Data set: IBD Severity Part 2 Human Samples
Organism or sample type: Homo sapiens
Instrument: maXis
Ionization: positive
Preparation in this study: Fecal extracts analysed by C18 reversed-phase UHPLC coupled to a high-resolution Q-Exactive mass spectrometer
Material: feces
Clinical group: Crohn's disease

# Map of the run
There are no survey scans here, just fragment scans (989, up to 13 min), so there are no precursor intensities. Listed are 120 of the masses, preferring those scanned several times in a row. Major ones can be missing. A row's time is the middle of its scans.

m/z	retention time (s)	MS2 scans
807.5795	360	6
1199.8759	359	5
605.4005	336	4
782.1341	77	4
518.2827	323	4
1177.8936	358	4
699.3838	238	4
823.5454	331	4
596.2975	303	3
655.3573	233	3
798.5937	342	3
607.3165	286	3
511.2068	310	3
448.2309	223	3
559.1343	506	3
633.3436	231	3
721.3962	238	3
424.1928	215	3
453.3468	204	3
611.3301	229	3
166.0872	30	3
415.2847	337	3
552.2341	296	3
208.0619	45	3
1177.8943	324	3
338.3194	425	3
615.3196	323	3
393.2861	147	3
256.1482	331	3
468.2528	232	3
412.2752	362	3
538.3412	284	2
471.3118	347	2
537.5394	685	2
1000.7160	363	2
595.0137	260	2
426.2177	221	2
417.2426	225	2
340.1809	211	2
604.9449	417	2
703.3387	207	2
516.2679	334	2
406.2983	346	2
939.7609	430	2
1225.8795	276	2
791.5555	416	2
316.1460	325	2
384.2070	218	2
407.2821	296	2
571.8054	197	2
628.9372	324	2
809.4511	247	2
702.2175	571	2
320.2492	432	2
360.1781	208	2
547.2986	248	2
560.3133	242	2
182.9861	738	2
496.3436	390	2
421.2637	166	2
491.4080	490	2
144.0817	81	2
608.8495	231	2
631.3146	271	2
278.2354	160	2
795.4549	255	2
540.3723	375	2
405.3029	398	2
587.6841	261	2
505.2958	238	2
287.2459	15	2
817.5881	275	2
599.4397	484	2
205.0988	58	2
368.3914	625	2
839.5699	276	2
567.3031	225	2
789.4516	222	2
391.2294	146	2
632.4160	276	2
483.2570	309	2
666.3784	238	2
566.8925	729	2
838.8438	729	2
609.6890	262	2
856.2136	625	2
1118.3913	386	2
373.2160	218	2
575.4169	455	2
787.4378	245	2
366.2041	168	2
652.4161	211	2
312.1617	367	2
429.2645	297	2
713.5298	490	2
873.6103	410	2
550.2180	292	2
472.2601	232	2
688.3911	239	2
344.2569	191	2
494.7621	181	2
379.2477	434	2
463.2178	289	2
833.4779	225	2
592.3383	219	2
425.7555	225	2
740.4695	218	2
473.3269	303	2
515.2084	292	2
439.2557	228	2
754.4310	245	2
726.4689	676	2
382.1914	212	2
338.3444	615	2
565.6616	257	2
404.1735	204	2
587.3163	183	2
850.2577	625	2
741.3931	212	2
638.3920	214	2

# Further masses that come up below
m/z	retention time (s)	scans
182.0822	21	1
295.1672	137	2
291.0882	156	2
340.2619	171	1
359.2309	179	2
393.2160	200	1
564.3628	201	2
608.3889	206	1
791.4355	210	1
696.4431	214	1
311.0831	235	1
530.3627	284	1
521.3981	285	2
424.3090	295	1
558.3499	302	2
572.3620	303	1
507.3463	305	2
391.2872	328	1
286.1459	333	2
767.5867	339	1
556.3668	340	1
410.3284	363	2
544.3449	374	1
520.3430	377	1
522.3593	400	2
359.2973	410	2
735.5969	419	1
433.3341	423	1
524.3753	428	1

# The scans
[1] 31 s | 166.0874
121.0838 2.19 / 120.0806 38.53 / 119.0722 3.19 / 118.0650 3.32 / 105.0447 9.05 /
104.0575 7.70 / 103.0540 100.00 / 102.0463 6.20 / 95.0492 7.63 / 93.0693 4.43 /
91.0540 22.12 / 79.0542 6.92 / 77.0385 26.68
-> Level 2: Phenylalanine | C9H11NO2 | [M+H]+ | NC(Cc1ccccc1)C(=O)O.
Assigned peaks: 77.0385 = C6H5+ phenyl; 79.0542 = C6H7+ (piece *c1ccccc1); 91.0540 = C7H7+ benzyl/tropylium; 93.0693 = C7H9+ (piece *Cc1ccccc1); 103.0540 = C8H7+; 118.0650 = C8H8N+; 120.0806 = C8H10N+ phenylalanine immonium

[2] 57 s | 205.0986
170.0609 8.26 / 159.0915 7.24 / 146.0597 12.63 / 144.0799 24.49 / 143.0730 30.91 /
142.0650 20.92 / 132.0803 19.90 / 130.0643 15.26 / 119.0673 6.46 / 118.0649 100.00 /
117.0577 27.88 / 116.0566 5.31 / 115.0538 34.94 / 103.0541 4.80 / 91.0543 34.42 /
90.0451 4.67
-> Putatively Tryptophan (C11H12N2O2, [M+H]+): C(=O)(O)C(N)Cc1c[nH]c2ccccc12.
Assigned peaks: 91.0543 = C7H7+; 103.0541 = C8H7+; 115.0538 = C9H7+; 117.0577 = C8H7N+•; 118.0649 = C8H8N+ (piece *c1c[nH]c2ccccc12); 130.0643 = C9H8N+ indolylmethyl (quinolinium); 132.0803 = C9H10N+ (piece *Cc1c[nH]c2ccccc12); 142.0650 = C10H8N+; 143.0730 = C10H9N+•; 144.0799 = C10H10N+; 146.0597 = C9H8NO+; 159.0915 = C10H11N2+ tryptophan immonium

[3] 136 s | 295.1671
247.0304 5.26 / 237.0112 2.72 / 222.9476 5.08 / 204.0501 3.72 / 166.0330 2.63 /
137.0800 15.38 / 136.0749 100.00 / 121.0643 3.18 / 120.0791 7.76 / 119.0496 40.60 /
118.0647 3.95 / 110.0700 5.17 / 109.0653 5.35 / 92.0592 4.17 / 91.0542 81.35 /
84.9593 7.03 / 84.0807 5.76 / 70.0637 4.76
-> H-Tyr-Leu-OH, CC(C)CC(NC(=O)C(N)Cc1ccc(O)cc1)C(=O)O or a close isomer (C15H22N2O4, [M+H]+). Confidence 0.92.
Chance of each structure for C15H22N2O4 [M+H]+: H-Tyr-Leu-OH, CC(C)CC(NC(=O)C(N)Cc1ccc(O)cc1)C(=O)O, p=39%; H-Tyr-Ile-OH, CCC(C)C(NC(=O)C(N)Cc1ccc(O)cc1)C(=O)O, p=9%; none of these, p=52%
Assigned peaks: 84.0807 = C5H10N+; 91.0542 = C7H7+; 109.0653 = C7H9O+; 119.0496 = C8H7O+; 136.0749 = C8H10NO+

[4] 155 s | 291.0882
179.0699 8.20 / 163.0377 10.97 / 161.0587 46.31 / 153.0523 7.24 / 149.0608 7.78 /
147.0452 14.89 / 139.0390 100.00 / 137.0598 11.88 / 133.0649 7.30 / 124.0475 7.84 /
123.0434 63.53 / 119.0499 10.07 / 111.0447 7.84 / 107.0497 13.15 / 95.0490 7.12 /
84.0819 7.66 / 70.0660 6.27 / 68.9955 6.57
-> [M+H]+ of C15H14O6; best candidate, uncertain: epicatechin, Oc1cc(O)c2c(c1)OC(c1ccc(O)c(O)c1)C(O)C2. Confidence 0.58. Class: Flavonoids.
Chance of each structure for C15H14O6 [M+H]+: epicatechin, Oc1cc(O)c2c(c1)OC(c1ccc(O)c(O)c1)C(O)C2, p=58%; 3`,4,4`,5,7-Pentahydroxyflavan, Oc1cc(O)c2c(c1)OC(c1ccc(O)c(O)c1)CC2O, p=8%; none of these, p=34%
Assigned peaks: 95.0490 = C6H7O+; 107.0497 = C7H7O+; 111.0447 = C6H7O2+; 119.0499 = C8H7O+; 123.0434 = C7H7O2+; 133.0649 = C9H9O+; 137.0598 = C8H9O2+; 139.0390 = C7H7O3+; 161.0587 = C10H9O2+; 163.0377 = C9H7O3+; 179.0699 = C10H11O3+

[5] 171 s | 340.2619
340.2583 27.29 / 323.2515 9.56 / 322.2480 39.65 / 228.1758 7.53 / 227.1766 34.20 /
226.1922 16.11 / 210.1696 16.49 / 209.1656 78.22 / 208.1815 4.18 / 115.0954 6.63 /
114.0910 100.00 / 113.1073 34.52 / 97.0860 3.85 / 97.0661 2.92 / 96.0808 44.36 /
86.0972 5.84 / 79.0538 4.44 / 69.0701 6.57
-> [M+H]+ of C18H33N3O3, probably O=C1CCCCCNC(=O)CCCCCNC(=O)CCCCCN1. Confidence 0.74.
Chance of each structure for C18H33N3O3 [M+H]+: O=C1CCCCCNC(=O)CCCCCNC(=O)CCCCCN1, p=74%; none of these, p=26%
Assigned peaks: 69.0701 = C5H9+; 79.0538 = C6H7+; 86.0972 = C5H12N+; 96.0808 = C6H10N+; 113.1073 = C6H13N2+; 114.0910 = C6H12NO+; 322.2480 = C18H32N3O2+; 340.2583 = C18H34N3O3+ (precursor)

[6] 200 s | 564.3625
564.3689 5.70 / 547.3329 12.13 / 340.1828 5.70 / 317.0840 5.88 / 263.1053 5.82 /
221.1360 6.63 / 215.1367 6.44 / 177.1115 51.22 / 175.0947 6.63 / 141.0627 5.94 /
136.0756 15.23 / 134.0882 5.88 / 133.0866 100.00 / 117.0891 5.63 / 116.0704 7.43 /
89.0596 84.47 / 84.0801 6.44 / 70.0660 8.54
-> [M+NH4]+ of C24H50O13, probably dodecaethylene glycol, OCCOCCOCCOCCOCCOCCOCCOCCOCCOCCOCCOCCO. Confidence 0.81. Class: Organooxygen compounds.
Chance of each structure for C24H50O13 [M+NH4]+: dodecaethylene glycol, OCCOCCOCCOCCOCCOCCOCCOCCOCCOCCOCCOCCO, p=81%; COC(COCCOCCOCCOCCOCCOCCOCCOCCOCCOCCO)OC, p=6%; OCCOCCOCCOCCOCCOCCCCOCCOCCOCCOCCOCCOO, p=4%; none of these, p=9%
Assigned peaks: 89.0596 = C4H9O2+ (piece *CCOCCO); 133.0866 = C6H13O3+ (piece *CCOCCOCCO); 177.1115 = C8H17O4+ (piece *CCOCCOCCOCCO); 263.1053 = C18H15O2+; 547.3329 = C24H51O13+

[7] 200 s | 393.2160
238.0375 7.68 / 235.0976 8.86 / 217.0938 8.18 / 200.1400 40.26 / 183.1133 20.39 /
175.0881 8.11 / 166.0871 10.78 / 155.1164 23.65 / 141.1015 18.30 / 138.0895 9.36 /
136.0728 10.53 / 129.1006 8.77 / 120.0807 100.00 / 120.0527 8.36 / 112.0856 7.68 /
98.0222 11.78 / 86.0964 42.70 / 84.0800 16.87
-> [M+H]+ of C19H28N4O5; a weak lead is Leu-Asn-Phe, CC(C)CC(N)C(=O)NC(CC(N)=O)C(=O)NC(Cc1ccccc1)C(=O)O or something close to it. Confidence 0.52.
Assigned peaks: 84.0800 = C5H10N+; 86.0964 = C5H12N+; 120.0807 = C8H10N+; 141.1015 = C7H13N2O+; 183.1133 = C9H15N2O2+

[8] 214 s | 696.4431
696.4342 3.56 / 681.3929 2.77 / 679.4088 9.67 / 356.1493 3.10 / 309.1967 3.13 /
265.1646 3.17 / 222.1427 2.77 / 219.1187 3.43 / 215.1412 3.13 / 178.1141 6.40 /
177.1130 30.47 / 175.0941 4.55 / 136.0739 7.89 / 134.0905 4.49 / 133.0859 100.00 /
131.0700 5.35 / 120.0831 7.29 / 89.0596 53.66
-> [M+NH4]+ of C30H62O16, probably HO-PEG15-OH, OCCOCCOCCOCCOCCOCCOCCOCCOCCOCCOCCOCCOCCOCCOCCO. A better scan would help confirm this. Confidence 0.73.
Chance of each structure for C30H62O16 [M+NH4]+: HO-PEG15-OH, OCCOCCOCCOCCOCCOCCOCCOCCOCCOCCOCCOCCOCCOCCOCCO, p=73%; none of these, p=27%
Assigned peaks: 89.0596 = C4H9O2+ (piece *CCOCCO); 131.0700 = C6H11O3+; 133.0859 = C6H13O3+ (piece *CCOCCOCCO); 679.4088 = C30H63O16+; 696.4342 = C30H66NO16+ (precursor)

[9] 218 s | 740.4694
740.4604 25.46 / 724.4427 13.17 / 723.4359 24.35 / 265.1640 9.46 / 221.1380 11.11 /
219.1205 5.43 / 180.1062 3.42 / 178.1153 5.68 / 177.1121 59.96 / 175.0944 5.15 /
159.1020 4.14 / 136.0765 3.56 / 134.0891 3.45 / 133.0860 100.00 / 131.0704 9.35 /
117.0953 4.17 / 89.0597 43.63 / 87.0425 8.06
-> [M+NH4]+ of C32H66O17; best candidate, uncertain: HO-PEG16-OH, OCCOCCOCCOCCOCCOCCOCCOCCOCCOCCOCCOCCOCCOCCOCCOCCO. Confidence 0.67. Class: Organooxygen compounds.
Chance of each structure for C32H66O17 [M+NH4]+: HO-PEG16-OH, OCCOCCOCCOCCOCCOCCOCCOCCOCCOCCOCCOCCOCCOCCOCCOCCO, p=67%; none of these, p=33%
Assigned peaks: 89.0597 = C4H9O2+; 131.0704 = C6H11O3+; 133.0860 = C6H13O3+; 159.1020 = C8H15O3+; 177.1121 = C8H17O4+; 221.1380 = C10H21O5+; 265.1640 = C12H25O6+; 723.4359 = C32H67O17+; 740.4604 = C32H70NO17+ (precursor)

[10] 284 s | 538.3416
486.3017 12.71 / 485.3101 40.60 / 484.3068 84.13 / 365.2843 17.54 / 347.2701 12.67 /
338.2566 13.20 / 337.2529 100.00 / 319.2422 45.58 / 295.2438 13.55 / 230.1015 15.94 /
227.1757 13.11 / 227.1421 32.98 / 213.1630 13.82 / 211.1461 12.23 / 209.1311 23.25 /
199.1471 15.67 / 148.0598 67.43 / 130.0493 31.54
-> Neutral formula C29H47NO8 ([M+H]+); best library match Glu-CA, SMILES CC(CCC(=O)NC(CCC(=O)O)C(=O)O)C1CCC2C3C(O)CC4CC(O)CCC4(C)C3CC(O)C12C.
Assigned peaks: 130.0493 = C5H8NO3+; 148.0598 = C5H10NO4+ (piece *NC(CCC(=O)O)C(=O)O); 199.1471 = C15H19+; 213.1630 = C16H21+; 227.1421 = C16H19O+; 230.1015 = C10H16NO5+ (piece *C(C)CCC(=O)NC(CCC(=O)O)C(=O)O); 484.3068 = C29H42NO5+

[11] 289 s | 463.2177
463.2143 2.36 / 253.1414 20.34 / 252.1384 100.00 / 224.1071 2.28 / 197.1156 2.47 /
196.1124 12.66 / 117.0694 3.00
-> Best structure, with high confidence: desmethyl loperamide, CNC(=O)C(CCN1CCC(O)(c2ccc(Cl)cc2)CC1)(c1ccccc1)c1ccccc1 (C28H31ClN2O2, [M+H]+). Confidence 0.99.
Chance of each structure for C28H31ClN2O2 [M+H]+: desmethyl loperamide, CNC(=O)C(CCN1CCC(O)(c2ccc(Cl)cc2)CC1)(c1ccccc1)c1ccccc1, p=99%; none of these, p=1%
Assigned peaks: 196.1124 = C14H14N+; 252.1384 = C17H18NO+ (piece *CCC(C(=O)NC)(c1ccccc1)c1ccccc1); 463.2143 = C28H32ClN2O2+ (precursor)

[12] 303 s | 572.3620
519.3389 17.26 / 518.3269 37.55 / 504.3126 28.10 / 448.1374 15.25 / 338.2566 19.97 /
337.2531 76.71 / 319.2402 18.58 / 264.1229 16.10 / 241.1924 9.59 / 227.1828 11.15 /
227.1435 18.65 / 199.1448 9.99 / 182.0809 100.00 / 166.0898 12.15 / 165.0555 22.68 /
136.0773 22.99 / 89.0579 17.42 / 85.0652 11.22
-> Tyr-CA, CC(CCC(=O)NC(Cc1ccc(O)cc1)C(=O)O)C1CCC2C3C(O)CC4CC(O)CCC4(C)C3CC(O)C12C or a close isomer (C33H49NO7, [M+H]+). Confidence 0.92. Class: Steroids and steroid derivatives.
Chance of each structure for C33H49NO7 [M+H]+: Tyr-CA, CC(CCC(=O)NC(Cc1ccc(O)cc1)C(=O)O)C1CCC2C3C(O)CC4CC(O)CCC4(C)C3CC(O)C12C, p=40%; CC(CCC(=O)NC(Cc1ccc(O)cc1)C(=O)O)C1C(O)CC2C3C(O)CC4CC(O)CCC4(C)C3CCC21C (in silico), p=3%; none of these, p=57%
Assigned peaks: 85.0652 = C5H9O+; 182.0809 = C9H12NO3+; 227.1435 = C16H19O+; 264.1229 = C14H18NO4+; 337.2531 = C24H33O+; 518.3269 = C33H44NO4+

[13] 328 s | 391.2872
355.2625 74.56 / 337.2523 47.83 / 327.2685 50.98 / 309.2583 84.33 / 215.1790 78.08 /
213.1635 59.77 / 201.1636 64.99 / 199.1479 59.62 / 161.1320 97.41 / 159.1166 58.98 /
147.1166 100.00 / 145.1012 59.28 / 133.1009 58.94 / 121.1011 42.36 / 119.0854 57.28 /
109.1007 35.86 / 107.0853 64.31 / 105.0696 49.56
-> Level 2: 12-Ketolithocholic acid | C24H38O4 | [M+H]+ | C1CC2CC(O)CCC2(C)C2CC(=O)C3(C)C(C(C)CCC(=O)O)CCC3C12.
Assigned peaks: 105.0696 = C8H9+; 107.0853 = C8H11+; 109.1007 = C8H13+; 119.0854 = C9H11+; 121.1011 = C9H13+; 133.1009 = C10H13+; 145.1012 = C11H13+; 147.1166 = C11H15+; 159.1166 = C12H15+; 161.1320 = C12H17+; 199.1479 = C15H19+; 201.1636 = C15H21+; 213.1635 = C16H21+; 215.1790 = C16H23+; 309.2583 = C23H33+; 327.2685 = C23H35O+; 337.2523 = C24H33O+; 355.2625 = C24H35O2+

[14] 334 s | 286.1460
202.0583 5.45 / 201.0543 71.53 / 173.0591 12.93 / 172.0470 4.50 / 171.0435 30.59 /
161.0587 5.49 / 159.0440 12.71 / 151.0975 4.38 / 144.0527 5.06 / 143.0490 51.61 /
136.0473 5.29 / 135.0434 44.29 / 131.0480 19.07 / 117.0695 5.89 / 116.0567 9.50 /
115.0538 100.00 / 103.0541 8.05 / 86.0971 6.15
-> Putatively Piperine (C17H19NO3, [M+H]+): O=C(C=CC=Cc1ccc2c(c1)OCO2)N1CCCCC1.
Assigned peaks: 86.0971 = C5H12N+ (piece *N1CCCCC1); 103.0541 = C8H7+; 115.0538 = C9H7+; 117.0695 = C9H9+; 131.0480 = C9H7O+; 135.0434 = C8H7O2+; 143.0490 = C10H7O+; 159.0440 = C10H7O2+; 171.0435 = C11H7O2+; 173.0591 = C11H9O2+ (piece *C=CC=Cc1ccc2c(c1)OCO2); 201.0543 = C12H9O3+ (piece *C(=O)C=CC=Cc1ccc2c(c1)OCO2)

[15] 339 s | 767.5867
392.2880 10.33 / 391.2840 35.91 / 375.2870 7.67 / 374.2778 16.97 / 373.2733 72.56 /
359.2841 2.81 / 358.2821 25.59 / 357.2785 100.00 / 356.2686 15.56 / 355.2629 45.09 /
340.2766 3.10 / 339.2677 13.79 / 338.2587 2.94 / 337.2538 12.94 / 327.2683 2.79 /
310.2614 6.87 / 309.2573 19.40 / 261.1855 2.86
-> [M+H]+ of C48H78O7; a weak lead is CC(CCC(=O)OC1CCC2(C)C(C1)CC(O)C1C2CCC2(C)C(C(C)CCC(=O)O)CCC12)C1CCC2C3C(O)CC4CC(O)CCC4(C)C3CCC12C or something close to it. Confidence 0.52. Class: Steroids and steroid derivatives.
Chance of each structure for C48H78O7 [M+H]+: CC(CCC(=O)OC1CCC2(C)C(CCC3C2CC(O)C2(C)C(C(C)CCC(=O)O)CCC32)C1)C1CCC2C3CCC4CC(O)CCC4(C)C3CC(O)C12C, p=10%; CC(CCC(=O)OC1CCC2(C)C(C1)CC(O)C1C2CCC2(C)C(C(C)CCC(=O)O)CCC12)C1CCC2C3C(O)CC4CC(O)CCC4(C)C3CCC12C, p=10%; CC(CCC(=O)O)C1CCC2C3C(O)CC4CC(OC(=O)CCC(C)C5CCC6C7CCC8CC(O)CCC8(C)C7CC(O)C56C)CCC4(C)C3CCC12C, p=4%; CC(CCC(=O)OC1CCC2(C)C(CCC3C2CC(O)C2(C)C(C(C)CCC(=O)O)CCC32)C1)C1CCC2C3C(O)CC4CC(O)CCC4(C)C3CCC12C, p=3%; none of these, p=73%
Assigned peaks: 309.2573 = C23H33+; 339.2677 = C24H35O+; 355.2629 = C24H35O2+; 357.2785 = C24H37O2+; 373.2733 = C24H37O3+; 391.2840 = C24H39O4+

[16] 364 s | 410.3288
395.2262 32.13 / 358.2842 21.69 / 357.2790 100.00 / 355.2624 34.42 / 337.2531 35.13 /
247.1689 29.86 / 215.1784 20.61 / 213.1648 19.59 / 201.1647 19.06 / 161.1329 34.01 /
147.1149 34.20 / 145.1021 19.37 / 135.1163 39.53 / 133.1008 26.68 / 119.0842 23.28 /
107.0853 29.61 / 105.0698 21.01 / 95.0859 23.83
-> Likely Deoxycholic acid, CC(CCC(=O)O)C1CCC2C3CCC4CC(O)CCC4(C)C3CC(O)C12C or a close isomer (C24H40O4, [M+NH4]+).

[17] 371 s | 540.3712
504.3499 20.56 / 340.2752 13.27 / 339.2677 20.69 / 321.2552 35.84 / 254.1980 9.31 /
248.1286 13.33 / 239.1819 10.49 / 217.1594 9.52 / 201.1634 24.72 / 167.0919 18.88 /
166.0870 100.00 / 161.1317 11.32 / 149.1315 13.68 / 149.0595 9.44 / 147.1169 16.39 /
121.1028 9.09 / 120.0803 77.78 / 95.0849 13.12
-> [M+H]+ of C33H49NO5; best candidate, uncertain: Phe-DCA, CC(CCC(=O)NC(Cc1ccccc1)C(=O)O)C1CCC2C3CCC4CC(O)CCC4(C)C3CC(O)C12C. Confidence 0.68.
Chance of each structure for C33H49NO5 [M+H]+: Phe-DCA, CC(CCC(=O)NC(Cc1ccccc1)C(=O)O)C1CCC2C3CCC4CC(O)CCC4(C)C3CC(O)C12C, p=68%; Phenylalanine conjugated chenodeoxycholic acid, CC(CCC(=O)NC(Cc1ccccc1)C(=O)O)C1CCC2C3C(O)CC4CC(O)CCC4(C)C3CCC12C, p=4%; none of these, p=28%
Assigned peaks: 95.0849 = C7H11+; 120.0803 = C8H10N+; 147.1169 = C11H15+; 149.0595 = C9H9O2+; 149.1315 = C11H17+; 161.1317 = C12H17+; 166.0870 = C9H12NO2+; 201.1634 = C15H21+; 248.1286 = C14H18NO3+; 339.2677 = C24H35O+; 340.2752 = C24H36O+•

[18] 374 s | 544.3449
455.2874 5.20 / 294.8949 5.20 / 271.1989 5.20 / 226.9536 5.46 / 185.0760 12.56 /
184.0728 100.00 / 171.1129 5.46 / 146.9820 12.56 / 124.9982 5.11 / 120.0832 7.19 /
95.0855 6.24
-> A weak lead: LPC 20:4, C28H50NO7P, [M+H]+. A better scan would help confirm this. Confidence 0.59.
Assigned peaks: 95.0855 = C7H11+; 184.0728 = C5H15NO4P+

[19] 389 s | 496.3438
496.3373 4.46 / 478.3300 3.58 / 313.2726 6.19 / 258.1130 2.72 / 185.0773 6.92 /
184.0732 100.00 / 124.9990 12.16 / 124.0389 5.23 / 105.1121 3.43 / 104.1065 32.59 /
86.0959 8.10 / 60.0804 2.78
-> Fragments are those of a lysophosphatidylcholine. Mass fits LPC 16:0, C24H50NO7P, as [M+H]+.
Assigned peaks: 86.0959 = C5H12N+; 104.1065 = C5H14NO+; 124.0389 = C6H6NO2+; 124.9990 = C2H6O4P+; 184.0732 = C5H15NO4P+; 313.2726 = C19H37O3+; 496.3373 = C24H51NO7P+ (precursor)

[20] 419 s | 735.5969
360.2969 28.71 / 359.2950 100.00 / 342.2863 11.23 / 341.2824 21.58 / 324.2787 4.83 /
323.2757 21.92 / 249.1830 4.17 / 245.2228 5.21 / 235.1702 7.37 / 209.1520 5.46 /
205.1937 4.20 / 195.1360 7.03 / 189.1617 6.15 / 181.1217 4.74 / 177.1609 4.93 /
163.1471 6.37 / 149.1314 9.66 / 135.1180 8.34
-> [M+H]+ of C48H78O5; a weak lead is CC(CCC(=O)OC1CCC2(C)C(CCC3C2CCC2(C)C(C(C)CCC(=O)O)CCC32)C1)C1CCC2C3CCC4CC(O)CCC4(C)C3CCC12C or something close to it. A better scan would help confirm this. Confidence 0.51.
Chance of each structure for C48H78O5 [M+H]+: CC(CCC(=O)OC1CCC2(C)C(CCC3C2CCC2(C)C(C(C)CCC(=O)O)CCC32)C1)C1CCC2C3CCC4CC(O)CCC4(C)C3CCC12C, p=17%; CC(CCC(=O)OC(=O)CCC(C)C1CCC2C3CCC4CC(O)CCC4(C)C3CCC12C)C1CCC2C3CCC4CC(O)CCC4(C)C3CCC12C, p=9%; none of these, p=74%
Assigned peaks: 149.1314 = C11H17+; 163.1471 = C12H19+; 181.1217 = C11H17O2+; 341.2824 = C24H37O+; 359.2950 = C24H39O2+

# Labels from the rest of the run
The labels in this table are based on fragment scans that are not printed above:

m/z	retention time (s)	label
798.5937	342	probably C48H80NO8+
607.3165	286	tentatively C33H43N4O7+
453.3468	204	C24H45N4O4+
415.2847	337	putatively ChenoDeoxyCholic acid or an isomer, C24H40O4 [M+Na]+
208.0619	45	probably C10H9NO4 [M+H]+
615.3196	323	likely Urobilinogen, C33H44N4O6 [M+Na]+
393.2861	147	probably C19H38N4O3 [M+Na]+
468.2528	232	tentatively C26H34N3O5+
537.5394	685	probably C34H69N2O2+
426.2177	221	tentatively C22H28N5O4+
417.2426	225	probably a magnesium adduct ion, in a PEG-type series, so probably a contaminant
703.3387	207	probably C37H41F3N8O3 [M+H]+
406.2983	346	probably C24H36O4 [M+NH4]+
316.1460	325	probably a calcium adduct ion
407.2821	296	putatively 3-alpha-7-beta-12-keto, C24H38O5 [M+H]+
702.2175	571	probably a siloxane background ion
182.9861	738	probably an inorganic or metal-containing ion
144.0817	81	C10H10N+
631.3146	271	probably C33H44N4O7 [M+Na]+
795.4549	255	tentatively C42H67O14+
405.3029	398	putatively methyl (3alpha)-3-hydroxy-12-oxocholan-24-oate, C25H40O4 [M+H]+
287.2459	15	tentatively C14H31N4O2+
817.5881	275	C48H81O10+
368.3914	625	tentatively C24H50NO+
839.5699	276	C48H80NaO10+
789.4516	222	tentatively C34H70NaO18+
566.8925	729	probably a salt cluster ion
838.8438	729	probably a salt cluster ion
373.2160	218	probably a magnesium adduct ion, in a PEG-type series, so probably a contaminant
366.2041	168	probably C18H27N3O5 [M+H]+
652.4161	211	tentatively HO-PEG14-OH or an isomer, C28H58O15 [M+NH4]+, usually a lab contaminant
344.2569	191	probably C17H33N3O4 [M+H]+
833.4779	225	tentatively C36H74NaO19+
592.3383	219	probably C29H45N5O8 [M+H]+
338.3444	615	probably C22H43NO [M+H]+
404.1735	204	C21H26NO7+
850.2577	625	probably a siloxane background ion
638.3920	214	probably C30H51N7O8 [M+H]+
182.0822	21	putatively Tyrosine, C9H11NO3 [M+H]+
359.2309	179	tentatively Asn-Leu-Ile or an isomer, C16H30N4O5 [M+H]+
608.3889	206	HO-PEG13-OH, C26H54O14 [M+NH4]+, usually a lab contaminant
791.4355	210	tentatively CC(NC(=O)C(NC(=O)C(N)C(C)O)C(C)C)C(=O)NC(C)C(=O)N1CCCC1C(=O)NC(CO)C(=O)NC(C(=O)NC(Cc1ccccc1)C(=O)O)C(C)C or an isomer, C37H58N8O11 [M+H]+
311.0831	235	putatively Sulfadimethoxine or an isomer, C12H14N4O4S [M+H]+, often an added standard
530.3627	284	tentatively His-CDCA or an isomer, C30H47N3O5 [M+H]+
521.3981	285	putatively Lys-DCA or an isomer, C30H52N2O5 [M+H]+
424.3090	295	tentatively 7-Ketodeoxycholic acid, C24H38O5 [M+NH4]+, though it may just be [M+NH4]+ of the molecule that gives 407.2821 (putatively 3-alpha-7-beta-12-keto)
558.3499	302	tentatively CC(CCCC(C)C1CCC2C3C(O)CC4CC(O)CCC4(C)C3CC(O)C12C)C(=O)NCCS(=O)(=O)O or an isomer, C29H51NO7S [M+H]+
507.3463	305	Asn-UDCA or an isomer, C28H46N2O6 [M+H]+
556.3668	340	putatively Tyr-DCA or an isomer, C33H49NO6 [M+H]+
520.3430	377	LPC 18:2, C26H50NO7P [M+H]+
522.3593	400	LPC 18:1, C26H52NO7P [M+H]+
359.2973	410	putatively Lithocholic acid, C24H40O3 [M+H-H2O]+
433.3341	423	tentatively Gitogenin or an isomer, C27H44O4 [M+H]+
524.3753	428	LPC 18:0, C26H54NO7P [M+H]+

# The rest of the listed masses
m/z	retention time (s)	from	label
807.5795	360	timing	probably [2M+Na]+ of the molecule that gives 410.3284 (likely Deoxycholic acid or an isomer)
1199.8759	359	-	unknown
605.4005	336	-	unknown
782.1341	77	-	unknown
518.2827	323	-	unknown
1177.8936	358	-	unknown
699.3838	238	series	likely a PEG-type polymer or detergent, in a series 44.026 Da apart in neutral mass
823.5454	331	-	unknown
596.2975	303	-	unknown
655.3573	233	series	likely a PEG-type polymer or detergent, in a series 44.026 Da apart in neutral mass
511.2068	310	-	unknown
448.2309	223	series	likely a PEG-type polymer or detergent, in a series 44.026 Da apart in neutral mass
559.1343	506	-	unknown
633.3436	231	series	likely a PEG-type polymer or detergent, in a series 44.026 Da apart in neutral mass
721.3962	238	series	likely a PEG-type polymer or detergent, in a series 44.026 Da apart in neutral mass
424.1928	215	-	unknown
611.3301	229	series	likely a PEG-type polymer or detergent, in a series 44.026 Da apart in neutral mass
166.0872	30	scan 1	putatively Phenylalanine, C9H11NO2 [M+H]+
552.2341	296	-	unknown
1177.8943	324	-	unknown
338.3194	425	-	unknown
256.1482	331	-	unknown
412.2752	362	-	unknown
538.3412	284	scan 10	putatively Glu-CA, C29H47NO8 [M+H]+
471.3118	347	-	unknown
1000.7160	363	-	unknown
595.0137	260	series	likely a PEG-type polymer or detergent, in a series 44.026 Da apart in neutral mass
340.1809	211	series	likely a PEG-type polymer or detergent, in a series 44.026 Da apart in neutral mass
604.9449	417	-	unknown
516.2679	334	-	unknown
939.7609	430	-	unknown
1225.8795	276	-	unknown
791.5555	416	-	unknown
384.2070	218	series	likely a PEG-type polymer or detergent, in a series 44.026 Da apart in neutral mass
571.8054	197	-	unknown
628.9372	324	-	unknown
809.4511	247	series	likely a PEG-type polymer or detergent, in a series 44.026 Da apart in neutral mass
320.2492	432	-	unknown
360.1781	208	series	likely a PEG-type polymer or detergent, in a series 44.026 Da apart in neutral mass
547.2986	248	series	likely a PEG-type polymer or detergent, in a series 44.026 Da apart in neutral mass
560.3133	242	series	likely a PEG-type polymer or detergent, in a series 44.026 Da apart in neutral mass
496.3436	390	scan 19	LPC 16:0, C24H50NO7P [M+H]+
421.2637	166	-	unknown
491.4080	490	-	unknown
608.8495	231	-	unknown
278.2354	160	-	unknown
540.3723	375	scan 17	tentatively Phe-DCA, C33H49NO5 [M+H]+
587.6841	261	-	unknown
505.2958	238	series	likely a PEG-type polymer or detergent, in a series 44.026 Da apart in neutral mass
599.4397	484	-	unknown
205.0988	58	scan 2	putatively Tryptophan, C11H12N2O2 [M+H]+
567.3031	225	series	likely a PEG-type polymer or detergent, in a series 44.026 Da apart in neutral mass
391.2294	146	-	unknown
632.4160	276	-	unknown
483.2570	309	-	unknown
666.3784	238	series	likely a PEG-type polymer or detergent, in a series 44.026 Da apart in neutral mass
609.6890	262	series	likely a PEG-type polymer or detergent, in a series 44.026 Da apart in neutral mass
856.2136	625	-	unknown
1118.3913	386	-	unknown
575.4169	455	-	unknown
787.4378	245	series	likely a PEG-type polymer or detergent, in a series 44.026 Da apart in neutral mass
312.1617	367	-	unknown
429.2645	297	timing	probably [M+Na]+ of the molecule that gives 407.2821 (putatively 3-alpha-7-beta-12-keto)
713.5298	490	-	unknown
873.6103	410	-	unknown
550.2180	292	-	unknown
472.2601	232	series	likely a PEG-type polymer or detergent, in a series 44.026 Da apart in neutral mass
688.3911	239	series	likely a PEG-type polymer or detergent, in a series 44.026 Da apart in neutral mass
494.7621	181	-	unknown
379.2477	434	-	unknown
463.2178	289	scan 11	desmethyl loperamide, C28H31ClN2O2 [M+H]+
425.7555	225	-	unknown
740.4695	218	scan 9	tentatively HO-PEG16-OH, C32H66O17 [M+NH4]+, usually a lab contaminant
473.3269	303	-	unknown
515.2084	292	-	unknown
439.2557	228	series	likely a PEG-type polymer or detergent, in a series 44.026 Da apart in neutral mass
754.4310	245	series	likely a PEG-type polymer or detergent, in a series 44.026 Da apart in neutral mass
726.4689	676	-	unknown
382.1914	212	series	likely a PEG-type polymer or detergent, in a series 44.026 Da apart in neutral mass
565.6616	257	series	likely a PEG-type polymer or detergent, in a series 44.026 Da apart in neutral mass
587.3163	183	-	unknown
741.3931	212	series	likely a PEG-type polymer or detergent, in a series 44.026 Da apart in neutral mass
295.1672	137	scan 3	H-Tyr-Leu-OH or an isomer, C15H22N2O4 [M+H]+
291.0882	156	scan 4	tentatively epicatechin, C15H14O6 [M+H]+
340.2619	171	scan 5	likely O=C1CCCCCNC(=O)CCCCCNC(=O)CCCCCN1, C18H33N3O3 [M+H]+, usually a lab contaminant
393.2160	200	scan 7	tentatively Leu-Asn-Phe or an isomer, C19H28N4O5 [M+H]+
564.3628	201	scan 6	likely dodecaethylene glycol, C24H50O13 [M+NH4]+, usually a lab contaminant
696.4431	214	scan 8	likely HO-PEG15-OH, C30H62O16 [M+NH4]+, usually a lab contaminant
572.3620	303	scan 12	Tyr-CA or an isomer, C33H49NO7 [M+H]+
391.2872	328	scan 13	putatively 12-Ketolithocholic acid, C24H38O4 [M+H]+
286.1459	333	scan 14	putatively Piperine, C17H19NO3 [M+H]+
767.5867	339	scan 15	tentatively CC(CCC(=O)OC1CCC2(C)C(C1)CC(O)C1C2CCC2(C)C(C(C)CCC(=O)O)CCC12)C1CCC2C3C(O)CC4CC(O)CCC4(C)C3CCC12C or an isomer, C48H78O7 [M+H]+
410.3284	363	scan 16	likely Deoxycholic acid or an isomer, C24H40O4 [M+NH4]+
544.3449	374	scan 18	tentatively LPC 20:4, C28H50NO7P [M+H]+
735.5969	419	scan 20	tentatively CC(CCC(=O)OC1CCC2(C)C(CCC3C2CCC2(C)C(C(C)CCC(=O)O)CCC32)C1)C1CCC2C3CCC4CC(O)CCC4(C)C3CCC12C or an isomer, C48H78O5 [M+H]+

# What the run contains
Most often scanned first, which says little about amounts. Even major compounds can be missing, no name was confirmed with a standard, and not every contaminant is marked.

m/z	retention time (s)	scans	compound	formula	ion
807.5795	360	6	likely Deoxycholic acid or an isomer	C24H40O4	probably [2M+Na]+
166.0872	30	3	putatively Phenylalanine	C9H11NO2	[M+H]+
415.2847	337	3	putatively ChenoDeoxyCholic acid or an isomer	C24H40O4	[M+Na]+
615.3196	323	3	likely Urobilinogen	C33H44N4O6	[M+Na]+
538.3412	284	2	putatively Glu-CA	C29H47NO8	[M+H]+
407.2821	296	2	putatively 3-alpha-7-beta-12-keto	C24H38O5	[M+H]+
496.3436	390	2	LPC 16:0	C24H50NO7P	[M+H]+
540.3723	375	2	tentatively Phe-DCA	C33H49NO5	[M+H]+
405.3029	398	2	putatively methyl (3alpha)-3-hydroxy-12-oxocholan-24-oate	C25H40O4	[M+H]+
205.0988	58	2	putatively Tryptophan	C11H12N2O2	[M+H]+
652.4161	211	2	tentatively HO-PEG14-OH or an isomer, usually a lab contaminant	C28H58O15	[M+NH4]+
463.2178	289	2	desmethyl loperamide	C28H31ClN2O2	[M+H]+
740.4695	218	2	tentatively HO-PEG16-OH, usually a lab contaminant	C32H66O17	[M+NH4]+
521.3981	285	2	putatively Lys-DCA or an isomer	C30H52N2O5	[M+H]+
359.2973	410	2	putatively Lithocholic acid	C24H40O3	[M+H-H2O]+
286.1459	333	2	putatively Piperine	C17H19NO3	[M+H]+
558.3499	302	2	tentatively CC(CCCC(C)C1CCC2C3C(O)CC4CC(O)CCC4(C)C3CC(O)C12C)C(=O)NCCS(=O)(=O)O or an isomer	C29H51NO7S	[M+H]+
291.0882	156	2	tentatively epicatechin	C15H14O6	[M+H]+
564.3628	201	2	likely dodecaethylene glycol, usually a lab contaminant	C24H50O13	[M+NH4]+
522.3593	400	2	LPC 18:1	C26H52NO7P	[M+H]+
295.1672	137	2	H-Tyr-Leu-OH or an isomer	C15H22N2O4	[M+H]+
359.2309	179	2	tentatively Asn-Leu-Ile or an isomer	C16H30N4O5	[M+H]+
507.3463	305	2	Asn-UDCA or an isomer	C28H46N2O6	[M+H]+
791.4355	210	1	tentatively CC(NC(=O)C(NC(=O)C(N)C(C)O)C(C)C)C(=O)NC(C)C(=O)N1CCCC1C(=O)NC(CO)C(=O)NC(C(=O)NC(Cc1ccccc1)C(=O)O)C(C)C or an isomer	C37H58N8O11	[M+H]+
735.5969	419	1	tentatively CC(CCC(=O)OC1CCC2(C)C(CCC3C2CCC2(C)C(C(C)CCC(=O)O)CCC32)C1)C1CCC2C3CCC4CC(O)CCC4(C)C3CCC12C or an isomer	C48H78O5	[M+H]+
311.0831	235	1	putatively Sulfadimethoxine or an isomer, often an added standard	C12H14N4O4S	[M+H]+
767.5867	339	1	tentatively CC(CCC(=O)OC1CCC2(C)C(C1)CC(O)C1C2CCC2(C)C(C(C)CCC(=O)O)CCC12)C1CCC2C3C(O)CC4CC(O)CCC4(C)C3CCC12C or an isomer	C48H78O7	[M+H]+
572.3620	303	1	Tyr-CA or an isomer	C33H49NO7	[M+H]+
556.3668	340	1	putatively Tyr-DCA or an isomer	C33H49NO6	[M+H]+
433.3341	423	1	tentatively Gitogenin or an isomer	C27H44O4	[M+H]+
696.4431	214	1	likely HO-PEG15-OH, usually a lab contaminant	C30H62O16	[M+NH4]+
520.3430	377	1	LPC 18:2	C26H50NO7P	[M+H]+
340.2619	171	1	likely O=C1CCCCCNC(=O)CCCCCNC(=O)CCCCCN1, usually a lab contaminant	C18H33N3O3	[M+H]+
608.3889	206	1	HO-PEG13-OH, usually a lab contaminant	C26H54O14	[M+NH4]+
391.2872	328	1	putatively 12-Ketolithocholic acid	C24H38O4	[M+H]+
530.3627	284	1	tentatively His-CDCA or an isomer	C30H47N3O5	[M+H]+
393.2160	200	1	tentatively Leu-Asn-Phe or an isomer	C19H28N4O5	[M+H]+
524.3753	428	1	LPC 18:0	C26H54NO7P	[M+H]+
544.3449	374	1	tentatively LPC 20:4	C28H50NO7P	[M+H]+
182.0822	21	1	putatively Tyrosine	C9H11NO3	[M+H]+